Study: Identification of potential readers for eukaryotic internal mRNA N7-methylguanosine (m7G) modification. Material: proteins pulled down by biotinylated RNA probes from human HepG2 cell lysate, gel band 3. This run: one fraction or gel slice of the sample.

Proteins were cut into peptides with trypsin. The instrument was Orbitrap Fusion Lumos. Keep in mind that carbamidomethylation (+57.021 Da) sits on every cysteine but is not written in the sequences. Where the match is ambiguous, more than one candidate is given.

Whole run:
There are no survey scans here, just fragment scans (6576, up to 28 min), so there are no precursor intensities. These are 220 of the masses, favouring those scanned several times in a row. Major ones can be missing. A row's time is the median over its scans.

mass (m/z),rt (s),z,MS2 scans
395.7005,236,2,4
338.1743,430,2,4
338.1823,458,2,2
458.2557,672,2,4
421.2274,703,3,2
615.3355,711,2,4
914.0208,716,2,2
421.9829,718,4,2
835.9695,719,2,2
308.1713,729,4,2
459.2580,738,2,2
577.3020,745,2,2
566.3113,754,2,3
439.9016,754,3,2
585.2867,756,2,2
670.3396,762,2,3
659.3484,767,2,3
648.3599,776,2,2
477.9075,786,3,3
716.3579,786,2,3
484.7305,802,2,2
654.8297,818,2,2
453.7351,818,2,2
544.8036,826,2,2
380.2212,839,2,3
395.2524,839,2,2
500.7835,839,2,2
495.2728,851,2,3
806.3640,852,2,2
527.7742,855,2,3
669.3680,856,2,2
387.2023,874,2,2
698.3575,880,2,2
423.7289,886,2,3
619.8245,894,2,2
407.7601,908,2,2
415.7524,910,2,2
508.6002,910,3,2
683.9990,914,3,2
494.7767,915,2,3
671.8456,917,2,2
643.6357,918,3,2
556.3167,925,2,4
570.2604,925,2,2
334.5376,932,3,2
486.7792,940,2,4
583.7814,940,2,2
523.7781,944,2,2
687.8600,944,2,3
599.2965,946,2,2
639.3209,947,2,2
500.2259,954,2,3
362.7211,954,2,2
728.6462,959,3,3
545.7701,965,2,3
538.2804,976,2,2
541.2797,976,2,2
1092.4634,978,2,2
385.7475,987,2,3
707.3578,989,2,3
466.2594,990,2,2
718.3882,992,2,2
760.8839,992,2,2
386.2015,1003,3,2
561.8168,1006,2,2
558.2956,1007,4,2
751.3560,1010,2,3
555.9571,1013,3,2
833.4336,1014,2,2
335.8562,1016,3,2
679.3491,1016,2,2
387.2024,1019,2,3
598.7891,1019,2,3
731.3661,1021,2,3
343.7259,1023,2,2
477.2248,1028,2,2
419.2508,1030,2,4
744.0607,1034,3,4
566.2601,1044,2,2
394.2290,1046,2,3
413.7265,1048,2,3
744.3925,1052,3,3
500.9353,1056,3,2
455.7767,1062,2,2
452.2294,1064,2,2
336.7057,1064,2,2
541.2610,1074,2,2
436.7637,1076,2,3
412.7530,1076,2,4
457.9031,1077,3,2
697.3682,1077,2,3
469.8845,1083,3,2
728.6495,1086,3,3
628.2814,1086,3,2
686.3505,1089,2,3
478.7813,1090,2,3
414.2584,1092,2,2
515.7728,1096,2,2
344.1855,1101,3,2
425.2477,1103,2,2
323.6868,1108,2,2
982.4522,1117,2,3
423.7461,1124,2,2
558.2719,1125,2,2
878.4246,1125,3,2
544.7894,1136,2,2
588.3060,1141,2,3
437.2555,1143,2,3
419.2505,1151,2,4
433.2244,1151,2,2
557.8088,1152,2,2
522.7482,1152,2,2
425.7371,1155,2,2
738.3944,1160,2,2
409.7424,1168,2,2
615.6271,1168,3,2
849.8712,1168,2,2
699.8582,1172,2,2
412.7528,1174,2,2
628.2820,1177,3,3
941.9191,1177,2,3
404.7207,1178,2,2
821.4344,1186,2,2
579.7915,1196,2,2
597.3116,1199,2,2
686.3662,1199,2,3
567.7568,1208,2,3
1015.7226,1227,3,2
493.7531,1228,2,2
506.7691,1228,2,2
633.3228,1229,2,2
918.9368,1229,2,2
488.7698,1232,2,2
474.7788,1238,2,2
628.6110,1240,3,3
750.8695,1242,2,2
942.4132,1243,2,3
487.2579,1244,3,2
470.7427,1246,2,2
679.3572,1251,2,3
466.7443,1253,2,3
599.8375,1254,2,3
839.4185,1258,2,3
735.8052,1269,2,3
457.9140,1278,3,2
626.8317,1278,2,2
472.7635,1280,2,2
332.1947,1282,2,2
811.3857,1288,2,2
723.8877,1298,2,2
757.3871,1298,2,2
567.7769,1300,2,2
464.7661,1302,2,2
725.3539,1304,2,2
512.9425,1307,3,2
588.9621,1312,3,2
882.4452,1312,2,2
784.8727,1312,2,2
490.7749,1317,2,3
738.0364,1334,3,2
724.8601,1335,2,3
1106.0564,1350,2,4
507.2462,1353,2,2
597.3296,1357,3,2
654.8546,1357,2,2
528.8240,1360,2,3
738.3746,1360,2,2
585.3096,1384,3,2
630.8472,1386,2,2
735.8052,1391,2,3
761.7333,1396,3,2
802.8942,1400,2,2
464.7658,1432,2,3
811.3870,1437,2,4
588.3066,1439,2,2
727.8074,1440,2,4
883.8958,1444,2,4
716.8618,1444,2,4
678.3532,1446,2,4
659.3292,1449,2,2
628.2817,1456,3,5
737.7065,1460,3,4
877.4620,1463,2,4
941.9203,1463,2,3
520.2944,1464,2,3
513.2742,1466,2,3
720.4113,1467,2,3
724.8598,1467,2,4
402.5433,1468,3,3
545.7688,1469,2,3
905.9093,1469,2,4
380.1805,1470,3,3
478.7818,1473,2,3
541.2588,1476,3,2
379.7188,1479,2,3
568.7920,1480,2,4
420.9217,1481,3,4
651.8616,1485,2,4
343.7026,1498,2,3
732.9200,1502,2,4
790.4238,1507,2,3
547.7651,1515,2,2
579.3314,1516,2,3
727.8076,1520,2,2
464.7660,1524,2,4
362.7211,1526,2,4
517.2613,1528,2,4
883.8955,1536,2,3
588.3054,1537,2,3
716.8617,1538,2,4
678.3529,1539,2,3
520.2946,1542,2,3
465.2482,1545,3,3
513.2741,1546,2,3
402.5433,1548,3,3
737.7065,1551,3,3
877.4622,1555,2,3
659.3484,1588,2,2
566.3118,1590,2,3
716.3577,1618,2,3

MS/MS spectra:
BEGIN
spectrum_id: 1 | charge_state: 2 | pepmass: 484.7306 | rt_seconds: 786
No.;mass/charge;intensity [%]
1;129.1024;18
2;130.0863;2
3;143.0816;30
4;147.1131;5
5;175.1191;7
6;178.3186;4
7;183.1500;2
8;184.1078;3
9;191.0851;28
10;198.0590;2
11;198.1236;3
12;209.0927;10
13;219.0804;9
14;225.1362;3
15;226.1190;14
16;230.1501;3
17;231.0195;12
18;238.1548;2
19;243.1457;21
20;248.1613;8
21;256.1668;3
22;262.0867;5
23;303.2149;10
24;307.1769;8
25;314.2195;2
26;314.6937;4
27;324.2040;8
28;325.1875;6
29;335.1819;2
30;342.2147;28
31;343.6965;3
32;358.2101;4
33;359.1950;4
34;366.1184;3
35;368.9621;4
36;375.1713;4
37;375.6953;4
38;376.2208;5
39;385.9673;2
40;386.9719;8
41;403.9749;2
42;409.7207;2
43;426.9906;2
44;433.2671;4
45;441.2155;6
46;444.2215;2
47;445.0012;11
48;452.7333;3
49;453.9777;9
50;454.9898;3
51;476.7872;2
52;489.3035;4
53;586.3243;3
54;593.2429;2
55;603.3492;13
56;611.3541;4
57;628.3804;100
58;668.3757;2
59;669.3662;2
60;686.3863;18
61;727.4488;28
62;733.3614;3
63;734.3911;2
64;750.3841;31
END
ID: SMM(+15.99)NLQTK
Probability: 99%
Alternative assignments: none in contention
From: DNA topoisomerase 1 (TOP1, P11387)
Assignments: 129.10 [y1-H2O+] | 130.09 [y1-NH3+] | 147.11 [y1+] | 191.09 [a2+] | 219.08 [b2+] | 230.15 [y2-H2O+] | 248.16 [y2+] | 343.70 [y6-CH4SO++] | 358.21 [y3-H2O+] | 359.20 [y3-NH3+] | 366.12 [b3+] | 375.17 [internal M(+15.99)NL] | 375.70 [y6++] | 376.22 [y3+] | 441.22 [y7++] | 452.73 [p-CH4SO++] | 489.30 [y4+] | 586.32 [y5-NH3+] | 593.24 [b5+] | 603.35 [y5+] | 686.39 [y6-CH4SO+] | 733.36 [y6-NH3+] | 750.38 [y6+]

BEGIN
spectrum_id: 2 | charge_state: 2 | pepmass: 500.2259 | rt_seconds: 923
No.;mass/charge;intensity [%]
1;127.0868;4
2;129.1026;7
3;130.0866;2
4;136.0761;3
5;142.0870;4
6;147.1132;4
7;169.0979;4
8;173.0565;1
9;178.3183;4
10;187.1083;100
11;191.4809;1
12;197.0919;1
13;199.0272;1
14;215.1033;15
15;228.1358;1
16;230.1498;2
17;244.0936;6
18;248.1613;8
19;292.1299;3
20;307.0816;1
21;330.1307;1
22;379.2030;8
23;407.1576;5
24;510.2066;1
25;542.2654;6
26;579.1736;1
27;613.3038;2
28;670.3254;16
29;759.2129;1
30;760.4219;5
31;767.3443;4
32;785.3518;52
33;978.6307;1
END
ID: DVDGAYMTK
Probability: 99%
Alternative assignments: none in contention
From: Keratin, type II cytoskeletal 1 (KRT1, P04264) (or a close relative), a common contaminant
Assignments: 129.10 [y1-H2O+] | 130.09 [y1-NH3+] | 136.08 [Imm-Y] | 147.11 [y1+] | 173.06 [internal DG] | 187.11 [a2+] | 197.09 [b2-H2O+] | 215.10 [b2+] | 230.15 [y2-H2O+] | 244.09 [internal DGA] | 248.16 [y2+] | 292.13 [internal GAY] | 330.13 [b3+] | 379.20 [y3+] | 407.16 [internal DGAY] | 542.27 [y4+] | 613.30 [y5+] | 670.33 [y6+] | 767.34 [y7-H2O+] | 785.35 [y7+]

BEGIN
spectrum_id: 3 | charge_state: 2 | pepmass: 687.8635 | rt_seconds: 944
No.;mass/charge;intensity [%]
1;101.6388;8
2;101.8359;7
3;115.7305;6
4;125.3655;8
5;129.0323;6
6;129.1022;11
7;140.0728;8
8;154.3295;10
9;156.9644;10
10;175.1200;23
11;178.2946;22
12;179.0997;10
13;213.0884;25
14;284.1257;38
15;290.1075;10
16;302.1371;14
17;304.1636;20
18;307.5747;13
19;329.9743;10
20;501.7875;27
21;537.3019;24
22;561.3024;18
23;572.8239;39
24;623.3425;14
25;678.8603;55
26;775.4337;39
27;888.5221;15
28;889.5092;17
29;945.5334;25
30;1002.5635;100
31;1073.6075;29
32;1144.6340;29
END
ID: ETAAGGLTLKEER
Probability: 99%
Alternative assignments: none in contention
From: Symplekin (SYMPK, Q92797)
Assignments: 175.12 [y1+] | 213.09 [b2-H2O+] | 284.13 [b3-H2O+] | 302.14 [b3+] | 304.16 [y2+] | 501.79 [y9++] | 537.30 [y10++] | 561.30 [y4+] | 572.82 [y11++] | 623.34 [y12++] | 678.86 [p-H2O++] | 775.43 [y6+] | 888.52 [y7+] | 945.53 [y8+] | 1002.56 [y9+] | 1073.61 [y10+] | 1144.63 [y11+]

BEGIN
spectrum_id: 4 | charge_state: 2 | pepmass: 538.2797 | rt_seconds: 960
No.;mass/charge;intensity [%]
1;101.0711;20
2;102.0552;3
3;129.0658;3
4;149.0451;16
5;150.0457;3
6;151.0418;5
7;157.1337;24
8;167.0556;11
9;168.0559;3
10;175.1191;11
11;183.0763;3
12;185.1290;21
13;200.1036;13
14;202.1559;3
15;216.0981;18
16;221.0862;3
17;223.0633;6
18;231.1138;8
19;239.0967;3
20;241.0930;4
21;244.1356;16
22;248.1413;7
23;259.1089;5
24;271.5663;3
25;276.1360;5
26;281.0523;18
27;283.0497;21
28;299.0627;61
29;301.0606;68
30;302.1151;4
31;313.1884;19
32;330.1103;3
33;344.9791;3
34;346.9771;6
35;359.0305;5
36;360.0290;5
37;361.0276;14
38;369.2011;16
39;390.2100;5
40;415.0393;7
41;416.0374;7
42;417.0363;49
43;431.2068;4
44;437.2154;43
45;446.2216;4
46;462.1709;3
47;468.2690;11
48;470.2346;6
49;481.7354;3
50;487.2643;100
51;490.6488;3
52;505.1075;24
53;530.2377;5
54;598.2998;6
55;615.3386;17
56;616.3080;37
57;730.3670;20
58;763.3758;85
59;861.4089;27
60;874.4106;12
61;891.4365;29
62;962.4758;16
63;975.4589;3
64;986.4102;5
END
ID: LAQFEPSQR
Probability: 99%
Alternative assignments: none in contention
From: ATP-dependent RNA helicase A (DHX9, Q08211)
Assignments: 101.07 [Imm-Q] | 102.06 [Imm-E] | 157.13 [a2+] | 175.12 [y1+] | 185.13 [b2+] | 200.10 [internal AQ] | 216.10 [internal SQ] | 244.14 [y4++] | 248.14 [internal QF-CO] | 276.14 [internal QF] | 313.19 [b3+] | 390.21 [y3+] | 437.22 [y7-H2O++] | 446.22 [y7++] | 470.23 [y4-NH3+] | 481.74 [y8++] | 487.26 [y4+] | 598.30 [y5-H2O+] | 616.31 [y5+] | 763.38 [y6+] | 874.41 [y7-NH3+] | 891.44 [y7+] | 962.48 [y8+]

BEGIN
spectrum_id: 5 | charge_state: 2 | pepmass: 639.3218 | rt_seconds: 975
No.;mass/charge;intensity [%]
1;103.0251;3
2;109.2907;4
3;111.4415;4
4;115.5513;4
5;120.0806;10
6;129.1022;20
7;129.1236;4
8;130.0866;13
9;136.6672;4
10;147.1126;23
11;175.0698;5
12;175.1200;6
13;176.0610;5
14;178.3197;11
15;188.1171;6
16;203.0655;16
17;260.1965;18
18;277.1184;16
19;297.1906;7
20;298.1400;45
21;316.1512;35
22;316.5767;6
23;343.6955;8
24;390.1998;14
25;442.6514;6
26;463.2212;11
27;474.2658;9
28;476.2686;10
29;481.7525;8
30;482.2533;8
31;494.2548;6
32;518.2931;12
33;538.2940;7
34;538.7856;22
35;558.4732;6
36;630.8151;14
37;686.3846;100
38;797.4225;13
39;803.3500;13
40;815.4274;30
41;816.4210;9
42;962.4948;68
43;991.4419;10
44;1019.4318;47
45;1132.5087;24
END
ID: DSIFEPAKGGEK
Probability: 99%
Alternative assignments: none in contention
From: Double-stranded RNA-specific adenosine deaminase (ADAR, P55265)
Assignments: 120.08 [Imm-F] | 129.10 [y1-H2O+] | 130.09 [y1-NH3+] | 147.11 [y1+] | 175.07 [a2+] | 203.07 [b2+] | 277.12 [internal FE] | 297.19 [internal PAK] | 298.14 [b3-H2O+] | 316.15 [b3+] | 343.70 [y7++] | 390.20 [y4+] | 463.22 [b4+] | 481.75 [y9++] | 482.25 [y9++ M+1] | 518.29 [y5+] | 538.29 [y10++] | 630.82 [p-NH3++] | 686.38 [y7+] | 797.42 [y8-H2O+] | 815.43 [y8+] | 962.49 [y9+]

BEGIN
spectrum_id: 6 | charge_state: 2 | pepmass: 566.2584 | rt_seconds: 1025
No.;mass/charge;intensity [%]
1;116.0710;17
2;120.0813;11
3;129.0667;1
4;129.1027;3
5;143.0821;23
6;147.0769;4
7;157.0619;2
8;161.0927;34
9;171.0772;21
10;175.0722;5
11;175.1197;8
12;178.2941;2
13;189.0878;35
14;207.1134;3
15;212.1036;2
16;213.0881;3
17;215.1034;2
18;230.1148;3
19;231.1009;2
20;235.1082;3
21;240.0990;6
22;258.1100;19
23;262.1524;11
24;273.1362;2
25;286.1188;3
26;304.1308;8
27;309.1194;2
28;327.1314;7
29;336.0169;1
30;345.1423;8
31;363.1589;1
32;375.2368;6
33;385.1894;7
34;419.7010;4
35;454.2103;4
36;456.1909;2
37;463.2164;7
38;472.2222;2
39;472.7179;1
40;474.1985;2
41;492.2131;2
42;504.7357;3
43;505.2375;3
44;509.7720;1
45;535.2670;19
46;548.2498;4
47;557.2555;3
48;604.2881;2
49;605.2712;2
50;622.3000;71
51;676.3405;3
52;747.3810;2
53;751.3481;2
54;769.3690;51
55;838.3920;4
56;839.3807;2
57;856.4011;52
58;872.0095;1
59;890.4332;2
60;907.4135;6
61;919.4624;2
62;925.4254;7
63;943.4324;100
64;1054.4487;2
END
ID: STSSFSCLSR
Probability: 99%
Alternative assignments: none in contention
From: Keratin, type II cytoskeletal 2 epidermal (KRT2, P35908) (or a close relative), a common contaminant
Assignments: 120.08 [Imm-F] | 147.08 [internal SS-CO] | 157.06 [internal SS-H2O] | 161.09 [a2+] | 171.08 [b2-H2O+] | 175.07 [internal SS] | 175.12 [y1+] | 189.09 [b2+] | 207.11 [internal SF-CO] | 235.11 [internal SF] | 258.11 [b3-H2O+] | 262.15 [y2+] | 345.14 [b4-H2O+] | 375.24 [y3+] | 385.19 [y6++] | 419.70 [y7-H2O++] | 463.22 [y8-H2O++] | 472.22 [y8++] | 492.21 [b5-H2O+] | 535.27 [y4+] | 557.26 [p-H2O++] | 604.29 [y5-H2O+] | 605.27 [y5-NH3+] | 622.30 [y5+] | 769.37 [y6+] | 838.39 [y7-H2O+] | 839.38 [y7-NH3+] | 856.40 [y7+] | 925.43 [y8-H2O+] | 943.43 [y8+]

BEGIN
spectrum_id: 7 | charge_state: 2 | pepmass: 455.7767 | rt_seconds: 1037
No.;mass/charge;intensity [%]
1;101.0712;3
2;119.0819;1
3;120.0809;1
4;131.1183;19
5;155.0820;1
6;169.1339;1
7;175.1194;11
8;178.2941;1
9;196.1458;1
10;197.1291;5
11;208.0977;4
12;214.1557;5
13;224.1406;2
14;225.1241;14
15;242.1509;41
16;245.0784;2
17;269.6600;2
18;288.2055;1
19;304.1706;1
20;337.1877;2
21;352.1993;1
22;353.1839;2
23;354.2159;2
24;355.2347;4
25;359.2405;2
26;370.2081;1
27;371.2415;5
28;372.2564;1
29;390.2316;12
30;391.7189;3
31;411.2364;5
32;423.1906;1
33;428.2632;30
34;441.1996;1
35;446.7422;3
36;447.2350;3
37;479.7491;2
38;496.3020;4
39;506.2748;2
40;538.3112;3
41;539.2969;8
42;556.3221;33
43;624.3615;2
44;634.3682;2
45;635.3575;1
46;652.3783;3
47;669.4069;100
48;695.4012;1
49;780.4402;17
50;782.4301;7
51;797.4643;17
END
ID: IQLQGPVR
Probability: 99%
Alternative assignments: none in contention
From: TATA box-binding protein-associated factor RNA polymerase I subunit C (TAF1C, Q15572)
Assignments: 101.07 [Imm-Q] | 155.08 [internal GP] | 169.13 [internal PV-CO] | 175.12 [y1+] | 197.13 [internal PV] | 214.16 [a2+] | 224.14 [b2-H2O+] | 225.12 [b2-NH3+] | 242.15 [b2+] | 354.22 [y3-NH3+] | 355.23 [b3+] | 370.21 [internal QLQ] | 371.24 [y3+] | 411.24 [y4-NH3+] | 428.26 [y4+] | 539.30 [y5-NH3+] | 556.32 [y5+] | 652.38 [y6-NH3+] | 669.41 [y6+] | 780.44 [y7-NH3+] | 797.46 [y7+]

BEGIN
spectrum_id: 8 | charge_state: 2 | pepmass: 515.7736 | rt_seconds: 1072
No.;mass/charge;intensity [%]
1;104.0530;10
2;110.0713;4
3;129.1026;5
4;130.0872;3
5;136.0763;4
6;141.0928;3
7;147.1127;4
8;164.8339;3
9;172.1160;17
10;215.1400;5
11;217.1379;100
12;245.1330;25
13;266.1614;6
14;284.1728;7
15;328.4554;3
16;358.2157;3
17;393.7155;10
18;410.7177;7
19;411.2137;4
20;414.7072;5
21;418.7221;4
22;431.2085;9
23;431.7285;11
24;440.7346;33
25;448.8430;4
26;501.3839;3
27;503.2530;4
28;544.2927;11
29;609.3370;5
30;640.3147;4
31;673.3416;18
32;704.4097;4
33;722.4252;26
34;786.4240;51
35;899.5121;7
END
ID: MILEIM(+15.99)HK
Probability: 99%
Alternative assignments: none in contention
From: Insulin-like growth factor 2 mRNA-binding protein 1 (IGF2BP1, Q9NZI8)
Assignments: 104.05 [Imm-M] | 110.07 [Imm-H] | 129.10 [y1-H2O+] | 130.09 [y1-NH3+] | 147.11 [y1+] | 217.14 [a2+] | 245.13 [b2+] | 266.16 [y2-H2O+] | 284.17 [y2+] | 358.22 [b3+] | 393.72 [y6++] | 431.21 [y3+] | 503.25 [internal LEIM(+15.99)] | 544.29 [y4+] | 609.34 [y5-CH4SO+] | 673.34 [y5+] | 722.43 [y6-CH4SO+] | 786.42 [y6+] | 899.51 [y7+]

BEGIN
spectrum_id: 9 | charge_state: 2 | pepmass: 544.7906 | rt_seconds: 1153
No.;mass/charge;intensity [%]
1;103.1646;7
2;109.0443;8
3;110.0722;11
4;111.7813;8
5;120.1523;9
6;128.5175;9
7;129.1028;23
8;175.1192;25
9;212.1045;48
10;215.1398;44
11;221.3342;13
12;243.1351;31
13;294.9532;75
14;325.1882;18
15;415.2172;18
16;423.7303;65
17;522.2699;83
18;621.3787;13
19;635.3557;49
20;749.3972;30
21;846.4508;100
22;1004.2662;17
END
ID: IEPNLPSYR
Probability: 99%
Alternative assignments: none in contention
From: Dipeptidyl peptidase 4 (DPP4, P27487)
Assignments: 175.12 [y1+] | 212.10 [internal PN] | 215.14 [a2+] | 243.14 [b2+] | 325.19 [internal PNL] | 415.22 [y7-NH3++] | 423.73 [y7++] | 522.27 [y4+] | 635.36 [y5+] | 749.40 [y6+] | 846.45 [y7+]

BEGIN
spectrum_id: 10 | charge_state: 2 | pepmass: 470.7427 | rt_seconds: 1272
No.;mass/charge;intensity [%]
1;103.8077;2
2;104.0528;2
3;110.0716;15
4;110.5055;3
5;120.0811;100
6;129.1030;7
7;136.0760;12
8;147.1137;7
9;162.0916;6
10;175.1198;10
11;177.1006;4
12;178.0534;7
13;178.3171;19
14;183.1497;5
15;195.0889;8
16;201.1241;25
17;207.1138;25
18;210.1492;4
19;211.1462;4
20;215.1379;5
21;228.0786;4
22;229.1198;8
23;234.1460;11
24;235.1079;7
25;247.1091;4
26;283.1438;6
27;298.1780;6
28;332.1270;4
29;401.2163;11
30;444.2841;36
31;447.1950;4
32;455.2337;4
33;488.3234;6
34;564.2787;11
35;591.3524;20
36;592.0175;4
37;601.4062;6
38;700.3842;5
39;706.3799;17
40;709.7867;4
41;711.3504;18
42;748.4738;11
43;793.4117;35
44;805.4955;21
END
ID: FSDFPLSK
Probability: 99%
Alternative assignments: none in contention
From: Probable ATP-dependent RNA helicase DDX10 (DDX10, Q13206)
Assignments: 120.08 [Imm-F] | 129.10 [y1-H2O+] | 147.11 [y1+] | 183.15 [internal PL-CO] | 201.12 [internal LS] | 207.11 [a2+] | 211.15 [internal PL] | 234.15 [y2+] | 235.11 [b2+] | 298.18 [internal PLS] | 332.13 [b3-H2O+] | 444.28 [y4+] | 591.35 [y5+] | 706.38 [y6+] | 793.41 [y7+]

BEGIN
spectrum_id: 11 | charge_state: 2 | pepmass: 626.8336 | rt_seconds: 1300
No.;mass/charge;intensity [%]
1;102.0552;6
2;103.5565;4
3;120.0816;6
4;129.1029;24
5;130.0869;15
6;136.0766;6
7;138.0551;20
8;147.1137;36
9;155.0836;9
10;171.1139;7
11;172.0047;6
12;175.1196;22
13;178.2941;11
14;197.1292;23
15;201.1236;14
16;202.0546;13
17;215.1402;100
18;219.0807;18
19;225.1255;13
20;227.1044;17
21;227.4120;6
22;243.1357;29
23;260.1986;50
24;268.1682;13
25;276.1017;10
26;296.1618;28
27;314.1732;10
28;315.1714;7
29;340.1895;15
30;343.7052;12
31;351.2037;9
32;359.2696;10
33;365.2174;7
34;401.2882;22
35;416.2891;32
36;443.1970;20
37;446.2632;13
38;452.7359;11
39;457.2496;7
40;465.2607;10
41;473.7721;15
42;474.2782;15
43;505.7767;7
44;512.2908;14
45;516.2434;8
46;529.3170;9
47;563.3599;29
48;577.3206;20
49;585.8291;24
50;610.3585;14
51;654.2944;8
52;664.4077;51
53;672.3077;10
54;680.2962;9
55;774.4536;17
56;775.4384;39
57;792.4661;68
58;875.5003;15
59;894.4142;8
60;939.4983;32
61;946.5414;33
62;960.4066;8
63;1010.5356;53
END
ID: ELAM(+15.99)QTFGVLK
Probability: 99%
Alternative assignments: none in contention
From: ATP-dependent RNA helicase DDX18 (DDX18, Q9NVP1)
Assignments: 102.06 [a1+] | 120.08 [Imm-F] | 129.10 [y1-H2O+] | 130.09 [y1-NH3+] | 147.11 [y1+] | 215.14 [a2+] | 219.08 [internal AM(+15.99)] | 225.13 [b2-H2O+] | 243.14 [b2+] | 260.20 [y2+] | 276.10 [internal M(+15.99)Q] | 296.16 [b3-H2O+] | 314.17 [b3+] | 359.27 [y3+] | 416.29 [y4+] | 443.20 [b4-H2O+] | 473.77 [y9-CH4SO++] | 474.28 [y9-CH4SO++ M+1] | 505.78 [y9++] | 563.36 [y5+] | 664.41 [y6+] | 672.31 [b6-H2O+] | 774.45 [y7-H2O+] | 775.44 [y7-NH3+] | 792.47 [y7+] | 875.50 [y8-CH4SO+] | 894.41 [b8+] | 939.50 [y8+] | 946.54 [y9-CH4SO+] | 1010.54 [y9+]

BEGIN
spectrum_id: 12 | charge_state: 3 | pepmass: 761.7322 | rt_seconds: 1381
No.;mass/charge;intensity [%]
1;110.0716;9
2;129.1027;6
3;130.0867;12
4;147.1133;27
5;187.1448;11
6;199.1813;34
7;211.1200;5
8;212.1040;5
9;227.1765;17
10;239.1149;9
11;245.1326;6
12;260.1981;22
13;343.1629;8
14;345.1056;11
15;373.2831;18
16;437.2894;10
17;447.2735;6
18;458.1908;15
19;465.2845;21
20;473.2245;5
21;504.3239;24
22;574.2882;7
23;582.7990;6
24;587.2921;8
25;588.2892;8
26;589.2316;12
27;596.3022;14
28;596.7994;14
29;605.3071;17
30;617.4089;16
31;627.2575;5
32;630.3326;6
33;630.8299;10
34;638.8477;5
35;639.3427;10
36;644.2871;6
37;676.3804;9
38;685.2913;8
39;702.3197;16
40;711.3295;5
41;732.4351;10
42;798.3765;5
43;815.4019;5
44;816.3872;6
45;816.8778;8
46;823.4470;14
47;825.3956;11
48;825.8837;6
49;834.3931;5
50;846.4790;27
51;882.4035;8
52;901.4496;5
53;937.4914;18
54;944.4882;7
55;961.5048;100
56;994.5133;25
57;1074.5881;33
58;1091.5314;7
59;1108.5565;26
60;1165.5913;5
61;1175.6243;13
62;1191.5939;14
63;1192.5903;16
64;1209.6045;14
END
ID: IITHPNFNGNTLDNDIMLIK
Probability: 99%
Alternative assignments: none in contention
From: Trypsin (P00761, Sus scrofa), a common contaminant
Assignments: 110.07 [Imm-H] | 129.10 [y1-H2O+] | 130.09 [y1-NH3+] | 147.11 [y1+] | 187.14 [y3++] | 199.18 [a2+] | 211.12 [internal TH-CO] | 212.10 [internal PN] | 227.18 [b2+] | 239.11 [internal TH] | 245.13 [internal IM] | 260.20 [y2+] | 343.16 [internal LDN] | 345.11 [internal DND] | 373.28 [y3+] | 437.29 [a4+] | 447.27 [b4-H2O+] | 458.19 [internal LDND] | 465.28 [b4+] | 504.32 [y4+] | 596.30 [b11-H2O++] | 596.80 [b11-NH3++] | 605.31 [b11++] | 617.41 [y5+] | 676.38 [b6+] | 732.44 [y6+] | 823.45 [b7+] | 846.48 [y7+] | 901.45 [y16-NH3++] | 937.49 [b8+] | 944.49 [y8-NH3+] | 961.50 [y8+] | 994.51 [b9+] | 1074.59 [y9+] | 1091.53 [b10-NH3+] | 1108.56 [b10+] | 1191.59 [b11-H2O+] | 1192.59 [b11-H2O+ M+1] | 1209.60 [b11+]

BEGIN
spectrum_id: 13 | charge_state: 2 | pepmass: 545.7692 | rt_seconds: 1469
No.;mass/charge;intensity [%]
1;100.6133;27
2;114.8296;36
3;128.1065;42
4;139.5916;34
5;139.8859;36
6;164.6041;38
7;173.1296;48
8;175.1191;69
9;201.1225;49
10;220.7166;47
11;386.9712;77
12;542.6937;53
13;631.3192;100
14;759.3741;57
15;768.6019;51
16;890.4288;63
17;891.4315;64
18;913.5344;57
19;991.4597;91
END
ID: VTMQNLNDR
Probability: 99%
Alternative assignments: none in contention
From: Keratin, type I cytoskeletal 10 (KRT10, P13645) (or a close relative), a common contaminant
Assignments: 173.13 [a2+] | 175.12 [y1+] | 201.12 [b2+] | 631.32 [y5+] | 759.37 [y6+] | 890.43 [y7+] | 891.43 [y7+ M+1] | 991.46 [y8+]

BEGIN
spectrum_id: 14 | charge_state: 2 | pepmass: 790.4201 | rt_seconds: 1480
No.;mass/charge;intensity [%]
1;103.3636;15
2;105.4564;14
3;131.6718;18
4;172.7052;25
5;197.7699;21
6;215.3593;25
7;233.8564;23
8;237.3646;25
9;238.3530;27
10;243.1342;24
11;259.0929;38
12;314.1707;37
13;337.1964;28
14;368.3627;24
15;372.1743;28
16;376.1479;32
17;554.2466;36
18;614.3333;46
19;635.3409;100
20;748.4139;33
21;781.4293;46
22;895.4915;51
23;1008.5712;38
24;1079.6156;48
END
ID: EELEALFLPYDLK
Probability: 99%
Alternative assignments: none in contention
From: RNA cytidine acetyltransferase (NAT10, Q9H0A0)
Assignments: 243.13 [internal EL] | 259.09 [b2+] | 314.17 [internal LEA] | 372.17 [b3+] | 376.15 [internal PYD] | 554.25 [b5-H2O+] | 635.34 [y5+] | 748.41 [y6+] | 895.49 [y7+] | 1008.57 [y8+] | 1079.62 [y9+]

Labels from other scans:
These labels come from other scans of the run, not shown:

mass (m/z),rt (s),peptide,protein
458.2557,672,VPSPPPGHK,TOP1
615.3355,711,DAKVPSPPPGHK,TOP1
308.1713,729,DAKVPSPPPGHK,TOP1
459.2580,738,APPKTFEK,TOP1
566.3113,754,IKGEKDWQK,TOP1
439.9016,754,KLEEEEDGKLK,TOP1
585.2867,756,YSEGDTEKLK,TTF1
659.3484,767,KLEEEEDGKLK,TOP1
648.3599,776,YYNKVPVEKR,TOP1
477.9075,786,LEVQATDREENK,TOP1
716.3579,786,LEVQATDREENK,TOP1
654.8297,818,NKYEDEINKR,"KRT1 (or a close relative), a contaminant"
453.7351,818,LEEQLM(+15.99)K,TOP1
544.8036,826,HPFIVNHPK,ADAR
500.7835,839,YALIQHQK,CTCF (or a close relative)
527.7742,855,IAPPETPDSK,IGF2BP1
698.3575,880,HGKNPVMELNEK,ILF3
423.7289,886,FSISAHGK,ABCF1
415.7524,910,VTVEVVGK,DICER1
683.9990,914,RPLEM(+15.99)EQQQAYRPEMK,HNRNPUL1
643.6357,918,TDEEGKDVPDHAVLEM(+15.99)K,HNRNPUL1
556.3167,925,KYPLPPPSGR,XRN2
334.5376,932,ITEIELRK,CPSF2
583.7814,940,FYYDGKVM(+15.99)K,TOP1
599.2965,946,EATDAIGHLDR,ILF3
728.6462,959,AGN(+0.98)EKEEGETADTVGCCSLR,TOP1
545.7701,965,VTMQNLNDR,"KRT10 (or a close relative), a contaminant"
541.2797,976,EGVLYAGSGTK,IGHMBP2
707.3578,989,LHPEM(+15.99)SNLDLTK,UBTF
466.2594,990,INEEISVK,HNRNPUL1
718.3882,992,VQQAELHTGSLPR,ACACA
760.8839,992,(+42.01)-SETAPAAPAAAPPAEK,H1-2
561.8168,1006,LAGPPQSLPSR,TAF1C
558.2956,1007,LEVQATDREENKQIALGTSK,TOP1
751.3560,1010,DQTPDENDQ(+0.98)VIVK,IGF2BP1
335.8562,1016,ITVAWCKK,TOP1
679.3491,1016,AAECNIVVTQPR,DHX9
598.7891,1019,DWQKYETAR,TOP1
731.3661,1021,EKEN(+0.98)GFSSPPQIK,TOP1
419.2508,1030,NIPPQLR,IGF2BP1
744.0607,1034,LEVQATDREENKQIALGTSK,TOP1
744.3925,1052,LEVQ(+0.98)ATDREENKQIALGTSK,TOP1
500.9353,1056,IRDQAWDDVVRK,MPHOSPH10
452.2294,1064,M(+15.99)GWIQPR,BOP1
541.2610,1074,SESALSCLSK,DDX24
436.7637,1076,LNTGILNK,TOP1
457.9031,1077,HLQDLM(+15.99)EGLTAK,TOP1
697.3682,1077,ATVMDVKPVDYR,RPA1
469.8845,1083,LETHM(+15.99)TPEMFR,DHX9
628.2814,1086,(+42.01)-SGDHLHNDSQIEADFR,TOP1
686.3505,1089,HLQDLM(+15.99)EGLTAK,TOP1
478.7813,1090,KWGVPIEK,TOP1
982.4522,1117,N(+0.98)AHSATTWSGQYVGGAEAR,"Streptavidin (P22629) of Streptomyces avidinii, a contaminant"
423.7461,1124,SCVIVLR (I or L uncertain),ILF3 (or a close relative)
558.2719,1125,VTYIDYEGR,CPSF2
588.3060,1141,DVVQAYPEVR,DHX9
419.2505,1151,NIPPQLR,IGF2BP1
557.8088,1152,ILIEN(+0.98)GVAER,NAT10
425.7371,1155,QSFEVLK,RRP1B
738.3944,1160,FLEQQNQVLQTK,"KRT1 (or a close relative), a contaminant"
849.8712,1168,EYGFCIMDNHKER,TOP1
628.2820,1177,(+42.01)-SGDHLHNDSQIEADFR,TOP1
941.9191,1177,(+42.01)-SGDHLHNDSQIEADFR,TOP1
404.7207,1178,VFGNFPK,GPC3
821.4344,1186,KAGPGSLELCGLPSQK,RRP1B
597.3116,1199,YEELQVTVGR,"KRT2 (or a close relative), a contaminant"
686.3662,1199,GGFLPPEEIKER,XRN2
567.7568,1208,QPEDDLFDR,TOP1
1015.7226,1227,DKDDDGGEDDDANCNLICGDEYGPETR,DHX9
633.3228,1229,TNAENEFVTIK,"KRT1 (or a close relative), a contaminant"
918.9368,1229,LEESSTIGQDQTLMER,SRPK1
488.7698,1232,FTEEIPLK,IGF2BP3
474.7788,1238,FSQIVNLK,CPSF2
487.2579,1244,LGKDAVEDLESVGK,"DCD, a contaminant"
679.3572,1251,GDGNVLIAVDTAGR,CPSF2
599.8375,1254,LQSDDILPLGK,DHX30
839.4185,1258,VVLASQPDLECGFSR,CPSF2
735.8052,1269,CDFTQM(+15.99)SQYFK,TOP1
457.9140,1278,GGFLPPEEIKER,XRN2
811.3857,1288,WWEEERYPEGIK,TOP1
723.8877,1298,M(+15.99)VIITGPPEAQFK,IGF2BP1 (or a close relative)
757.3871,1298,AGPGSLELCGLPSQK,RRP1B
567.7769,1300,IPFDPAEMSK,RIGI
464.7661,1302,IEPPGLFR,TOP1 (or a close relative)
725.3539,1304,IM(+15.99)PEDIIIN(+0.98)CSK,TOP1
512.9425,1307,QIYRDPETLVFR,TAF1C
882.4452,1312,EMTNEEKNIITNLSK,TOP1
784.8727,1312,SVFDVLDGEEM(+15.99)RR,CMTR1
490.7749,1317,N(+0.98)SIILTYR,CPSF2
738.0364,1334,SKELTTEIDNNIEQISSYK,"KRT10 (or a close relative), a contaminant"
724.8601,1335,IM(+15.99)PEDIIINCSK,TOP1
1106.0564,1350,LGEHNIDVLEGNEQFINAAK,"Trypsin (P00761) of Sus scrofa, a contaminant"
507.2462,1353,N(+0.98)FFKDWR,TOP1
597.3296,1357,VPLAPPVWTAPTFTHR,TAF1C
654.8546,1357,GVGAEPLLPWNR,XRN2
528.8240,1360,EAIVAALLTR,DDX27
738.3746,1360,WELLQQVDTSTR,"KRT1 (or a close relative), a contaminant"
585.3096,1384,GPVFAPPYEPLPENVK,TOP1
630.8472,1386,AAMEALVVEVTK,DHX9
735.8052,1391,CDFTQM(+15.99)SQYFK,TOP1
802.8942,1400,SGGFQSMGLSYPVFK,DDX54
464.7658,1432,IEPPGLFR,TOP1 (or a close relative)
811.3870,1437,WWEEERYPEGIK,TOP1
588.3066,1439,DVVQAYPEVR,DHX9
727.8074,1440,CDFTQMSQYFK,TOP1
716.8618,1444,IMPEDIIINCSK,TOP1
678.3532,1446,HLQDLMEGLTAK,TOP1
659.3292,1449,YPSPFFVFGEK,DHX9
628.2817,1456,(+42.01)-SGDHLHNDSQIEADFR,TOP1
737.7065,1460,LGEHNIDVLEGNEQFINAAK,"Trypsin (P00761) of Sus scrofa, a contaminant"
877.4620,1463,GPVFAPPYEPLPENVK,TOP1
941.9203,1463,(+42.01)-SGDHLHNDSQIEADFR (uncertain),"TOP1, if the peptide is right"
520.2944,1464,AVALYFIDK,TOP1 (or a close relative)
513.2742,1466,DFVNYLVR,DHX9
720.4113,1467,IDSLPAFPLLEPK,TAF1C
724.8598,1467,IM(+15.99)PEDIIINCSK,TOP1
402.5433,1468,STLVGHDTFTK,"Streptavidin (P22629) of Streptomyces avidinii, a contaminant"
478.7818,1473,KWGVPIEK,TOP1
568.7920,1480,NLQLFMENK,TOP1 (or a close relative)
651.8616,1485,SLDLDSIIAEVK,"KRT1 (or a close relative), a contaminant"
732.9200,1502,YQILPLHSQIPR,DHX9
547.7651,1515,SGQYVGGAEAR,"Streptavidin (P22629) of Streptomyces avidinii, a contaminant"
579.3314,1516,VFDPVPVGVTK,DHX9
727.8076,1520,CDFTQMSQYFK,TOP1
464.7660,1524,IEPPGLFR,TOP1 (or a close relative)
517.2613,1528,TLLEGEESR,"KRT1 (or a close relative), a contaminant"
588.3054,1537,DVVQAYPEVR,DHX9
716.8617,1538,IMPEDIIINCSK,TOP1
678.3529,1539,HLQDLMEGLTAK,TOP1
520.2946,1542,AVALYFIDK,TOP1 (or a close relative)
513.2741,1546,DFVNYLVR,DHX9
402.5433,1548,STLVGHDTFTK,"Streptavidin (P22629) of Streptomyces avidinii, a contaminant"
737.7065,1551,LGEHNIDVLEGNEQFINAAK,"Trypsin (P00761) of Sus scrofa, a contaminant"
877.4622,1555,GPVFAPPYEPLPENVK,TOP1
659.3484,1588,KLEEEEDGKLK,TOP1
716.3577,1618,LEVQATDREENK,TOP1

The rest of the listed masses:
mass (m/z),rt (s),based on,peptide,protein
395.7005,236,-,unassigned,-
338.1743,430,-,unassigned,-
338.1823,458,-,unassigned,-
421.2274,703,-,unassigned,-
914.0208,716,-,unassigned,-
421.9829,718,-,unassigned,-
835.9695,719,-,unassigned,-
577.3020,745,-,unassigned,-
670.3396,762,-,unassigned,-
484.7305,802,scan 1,SMM(+15.99)NLQTK,TOP1
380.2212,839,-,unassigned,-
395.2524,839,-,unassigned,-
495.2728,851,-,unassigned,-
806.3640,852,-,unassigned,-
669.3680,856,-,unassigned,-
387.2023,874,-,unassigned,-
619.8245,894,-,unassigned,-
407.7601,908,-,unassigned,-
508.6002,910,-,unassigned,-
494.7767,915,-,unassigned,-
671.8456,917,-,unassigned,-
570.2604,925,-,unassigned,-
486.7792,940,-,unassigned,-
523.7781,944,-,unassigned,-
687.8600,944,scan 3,ETAAGGLTLKEER,SYMPK
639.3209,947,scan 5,DSIFEPAKGGEK,ADAR
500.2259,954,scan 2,DVDGAYMTK,"KRT1 (or a close relative), a contaminant"
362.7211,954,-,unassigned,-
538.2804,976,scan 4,LAQFEPSQR,DHX9
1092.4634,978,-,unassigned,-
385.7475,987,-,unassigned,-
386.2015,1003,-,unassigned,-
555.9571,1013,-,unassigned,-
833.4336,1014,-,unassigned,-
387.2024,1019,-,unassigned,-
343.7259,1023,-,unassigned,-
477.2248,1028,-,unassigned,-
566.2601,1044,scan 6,STSSFSCLSR,"KRT2 (or a close relative), a contaminant"
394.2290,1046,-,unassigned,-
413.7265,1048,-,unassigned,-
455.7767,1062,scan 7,IQLQGPVR,TAF1C
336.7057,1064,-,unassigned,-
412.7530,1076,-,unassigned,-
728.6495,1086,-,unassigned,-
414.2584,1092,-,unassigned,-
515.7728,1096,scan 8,MILEIM(+15.99)HK,IGF2BP1
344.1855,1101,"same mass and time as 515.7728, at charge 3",MILEIM(+15.99)HK,IGF2BP1
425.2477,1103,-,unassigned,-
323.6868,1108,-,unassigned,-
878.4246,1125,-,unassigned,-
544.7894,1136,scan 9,IEPNLPSYR,DPP4
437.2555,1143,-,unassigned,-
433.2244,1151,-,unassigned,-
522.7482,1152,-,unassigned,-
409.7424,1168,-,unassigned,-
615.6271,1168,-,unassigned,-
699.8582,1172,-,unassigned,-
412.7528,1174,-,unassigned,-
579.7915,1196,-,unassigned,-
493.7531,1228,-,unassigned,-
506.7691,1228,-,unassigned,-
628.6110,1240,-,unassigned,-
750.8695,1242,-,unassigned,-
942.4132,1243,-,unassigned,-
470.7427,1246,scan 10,FSDFPLSK,DDX10
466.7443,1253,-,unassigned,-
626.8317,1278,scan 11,ELAM(+15.99)QTFGVLK,DDX18
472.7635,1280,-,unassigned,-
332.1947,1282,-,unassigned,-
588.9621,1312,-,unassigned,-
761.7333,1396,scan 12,IITHPNFNGNTLDNDIMLIK,"Trypsin (P00761) of Sus scrofa, a contaminant"
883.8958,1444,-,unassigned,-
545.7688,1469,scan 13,VTMQNLNDR,"KRT10 (or a close relative), a contaminant"
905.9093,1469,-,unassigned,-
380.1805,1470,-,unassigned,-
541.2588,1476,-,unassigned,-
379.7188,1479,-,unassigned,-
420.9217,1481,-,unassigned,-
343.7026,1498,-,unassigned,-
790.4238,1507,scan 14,EELEALFLPYDLK,NAT10
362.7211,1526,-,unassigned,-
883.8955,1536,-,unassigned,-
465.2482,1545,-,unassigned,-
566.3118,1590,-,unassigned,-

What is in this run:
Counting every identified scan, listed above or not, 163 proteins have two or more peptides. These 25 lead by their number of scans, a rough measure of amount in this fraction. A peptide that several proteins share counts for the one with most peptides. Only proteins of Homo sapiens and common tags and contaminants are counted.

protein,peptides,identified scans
"DNA topoisomerase 1 (TOP1, P11387)",90,556
"ATP-dependent RNA helicase A (DHX9, Q08211)",48,113
"RNA cytidine acetyltransferase (NAT10, Q9H0A0)",49,111
"Keratin, type II cytoskeletal 1 (KRT1, P04264), a common contaminant",36,83
"Streptavidin (P22629, Streptomyces avidinii), a common contaminant",10,83
"Cleavage and polyadenylation specificity factor subunit 2 (CPSF2, Q9P2I0)",46,82
"Nucleolar transcription factor 1 (UBTF, P17480)",45,80
"5'-3' exoribonuclease 2 (XRN2, Q9H0D6)",44,78
"Trypsin (P00761, Sus scrofa), a common contaminant",9,76
"Ribosomal RNA processing protein 1 homolog B (RRP1B, Q14684)",47,75
"Insulin-like growth factor 2 mRNA-binding protein 1 (IGF2BP1, Q9NZI8)",34,74
"ATP-dependent RNA helicase DHX15 (DHX15, O43143)",37,70
"Double-stranded RNA-specific adenosine deaminase (ADAR, P55265)",40,64
"TATA box-binding protein-associated factor RNA polymerase I subunit C (TAF1C, Q15572)",33,63
"Interleukin enhancer-binding factor 3 (ILF3, Q12906)",33,62
"DNA-directed RNA polymerase I subunit RPA2 (POLR1B, Q9H9Y6)",38,56
"Pyruvate carboxylase, mitochondrial (PC, P11498)",38,56
"NF-kappa-B-repressing factor (NKRF, O15226)",39,55
"Acetyl-CoA carboxylase 1 (ACACA, Q13085)",44,53
"Cap-specific mRNA (nucleoside-2'-O-)-methyltransferase 1 (CMTR1, Q8N1G2)",34,51
"Heterogeneous nuclear ribonucleoprotein U-like protein 1 (HNRNPUL1, Q9BUJ2)",27,51
"Probable ATP-dependent RNA helicase DDX27 (DDX27, Q96GQ7)",34,50
"Keratin, type I cytoskeletal 10 (KRT10, P13645), a common contaminant",30,50
"Cleavage and polyadenylation specificity factor subunit 1 (CPSF1, Q10570)",38,48
"AP-2 complex subunit alpha-1 (AP2A1, O95782)",33,46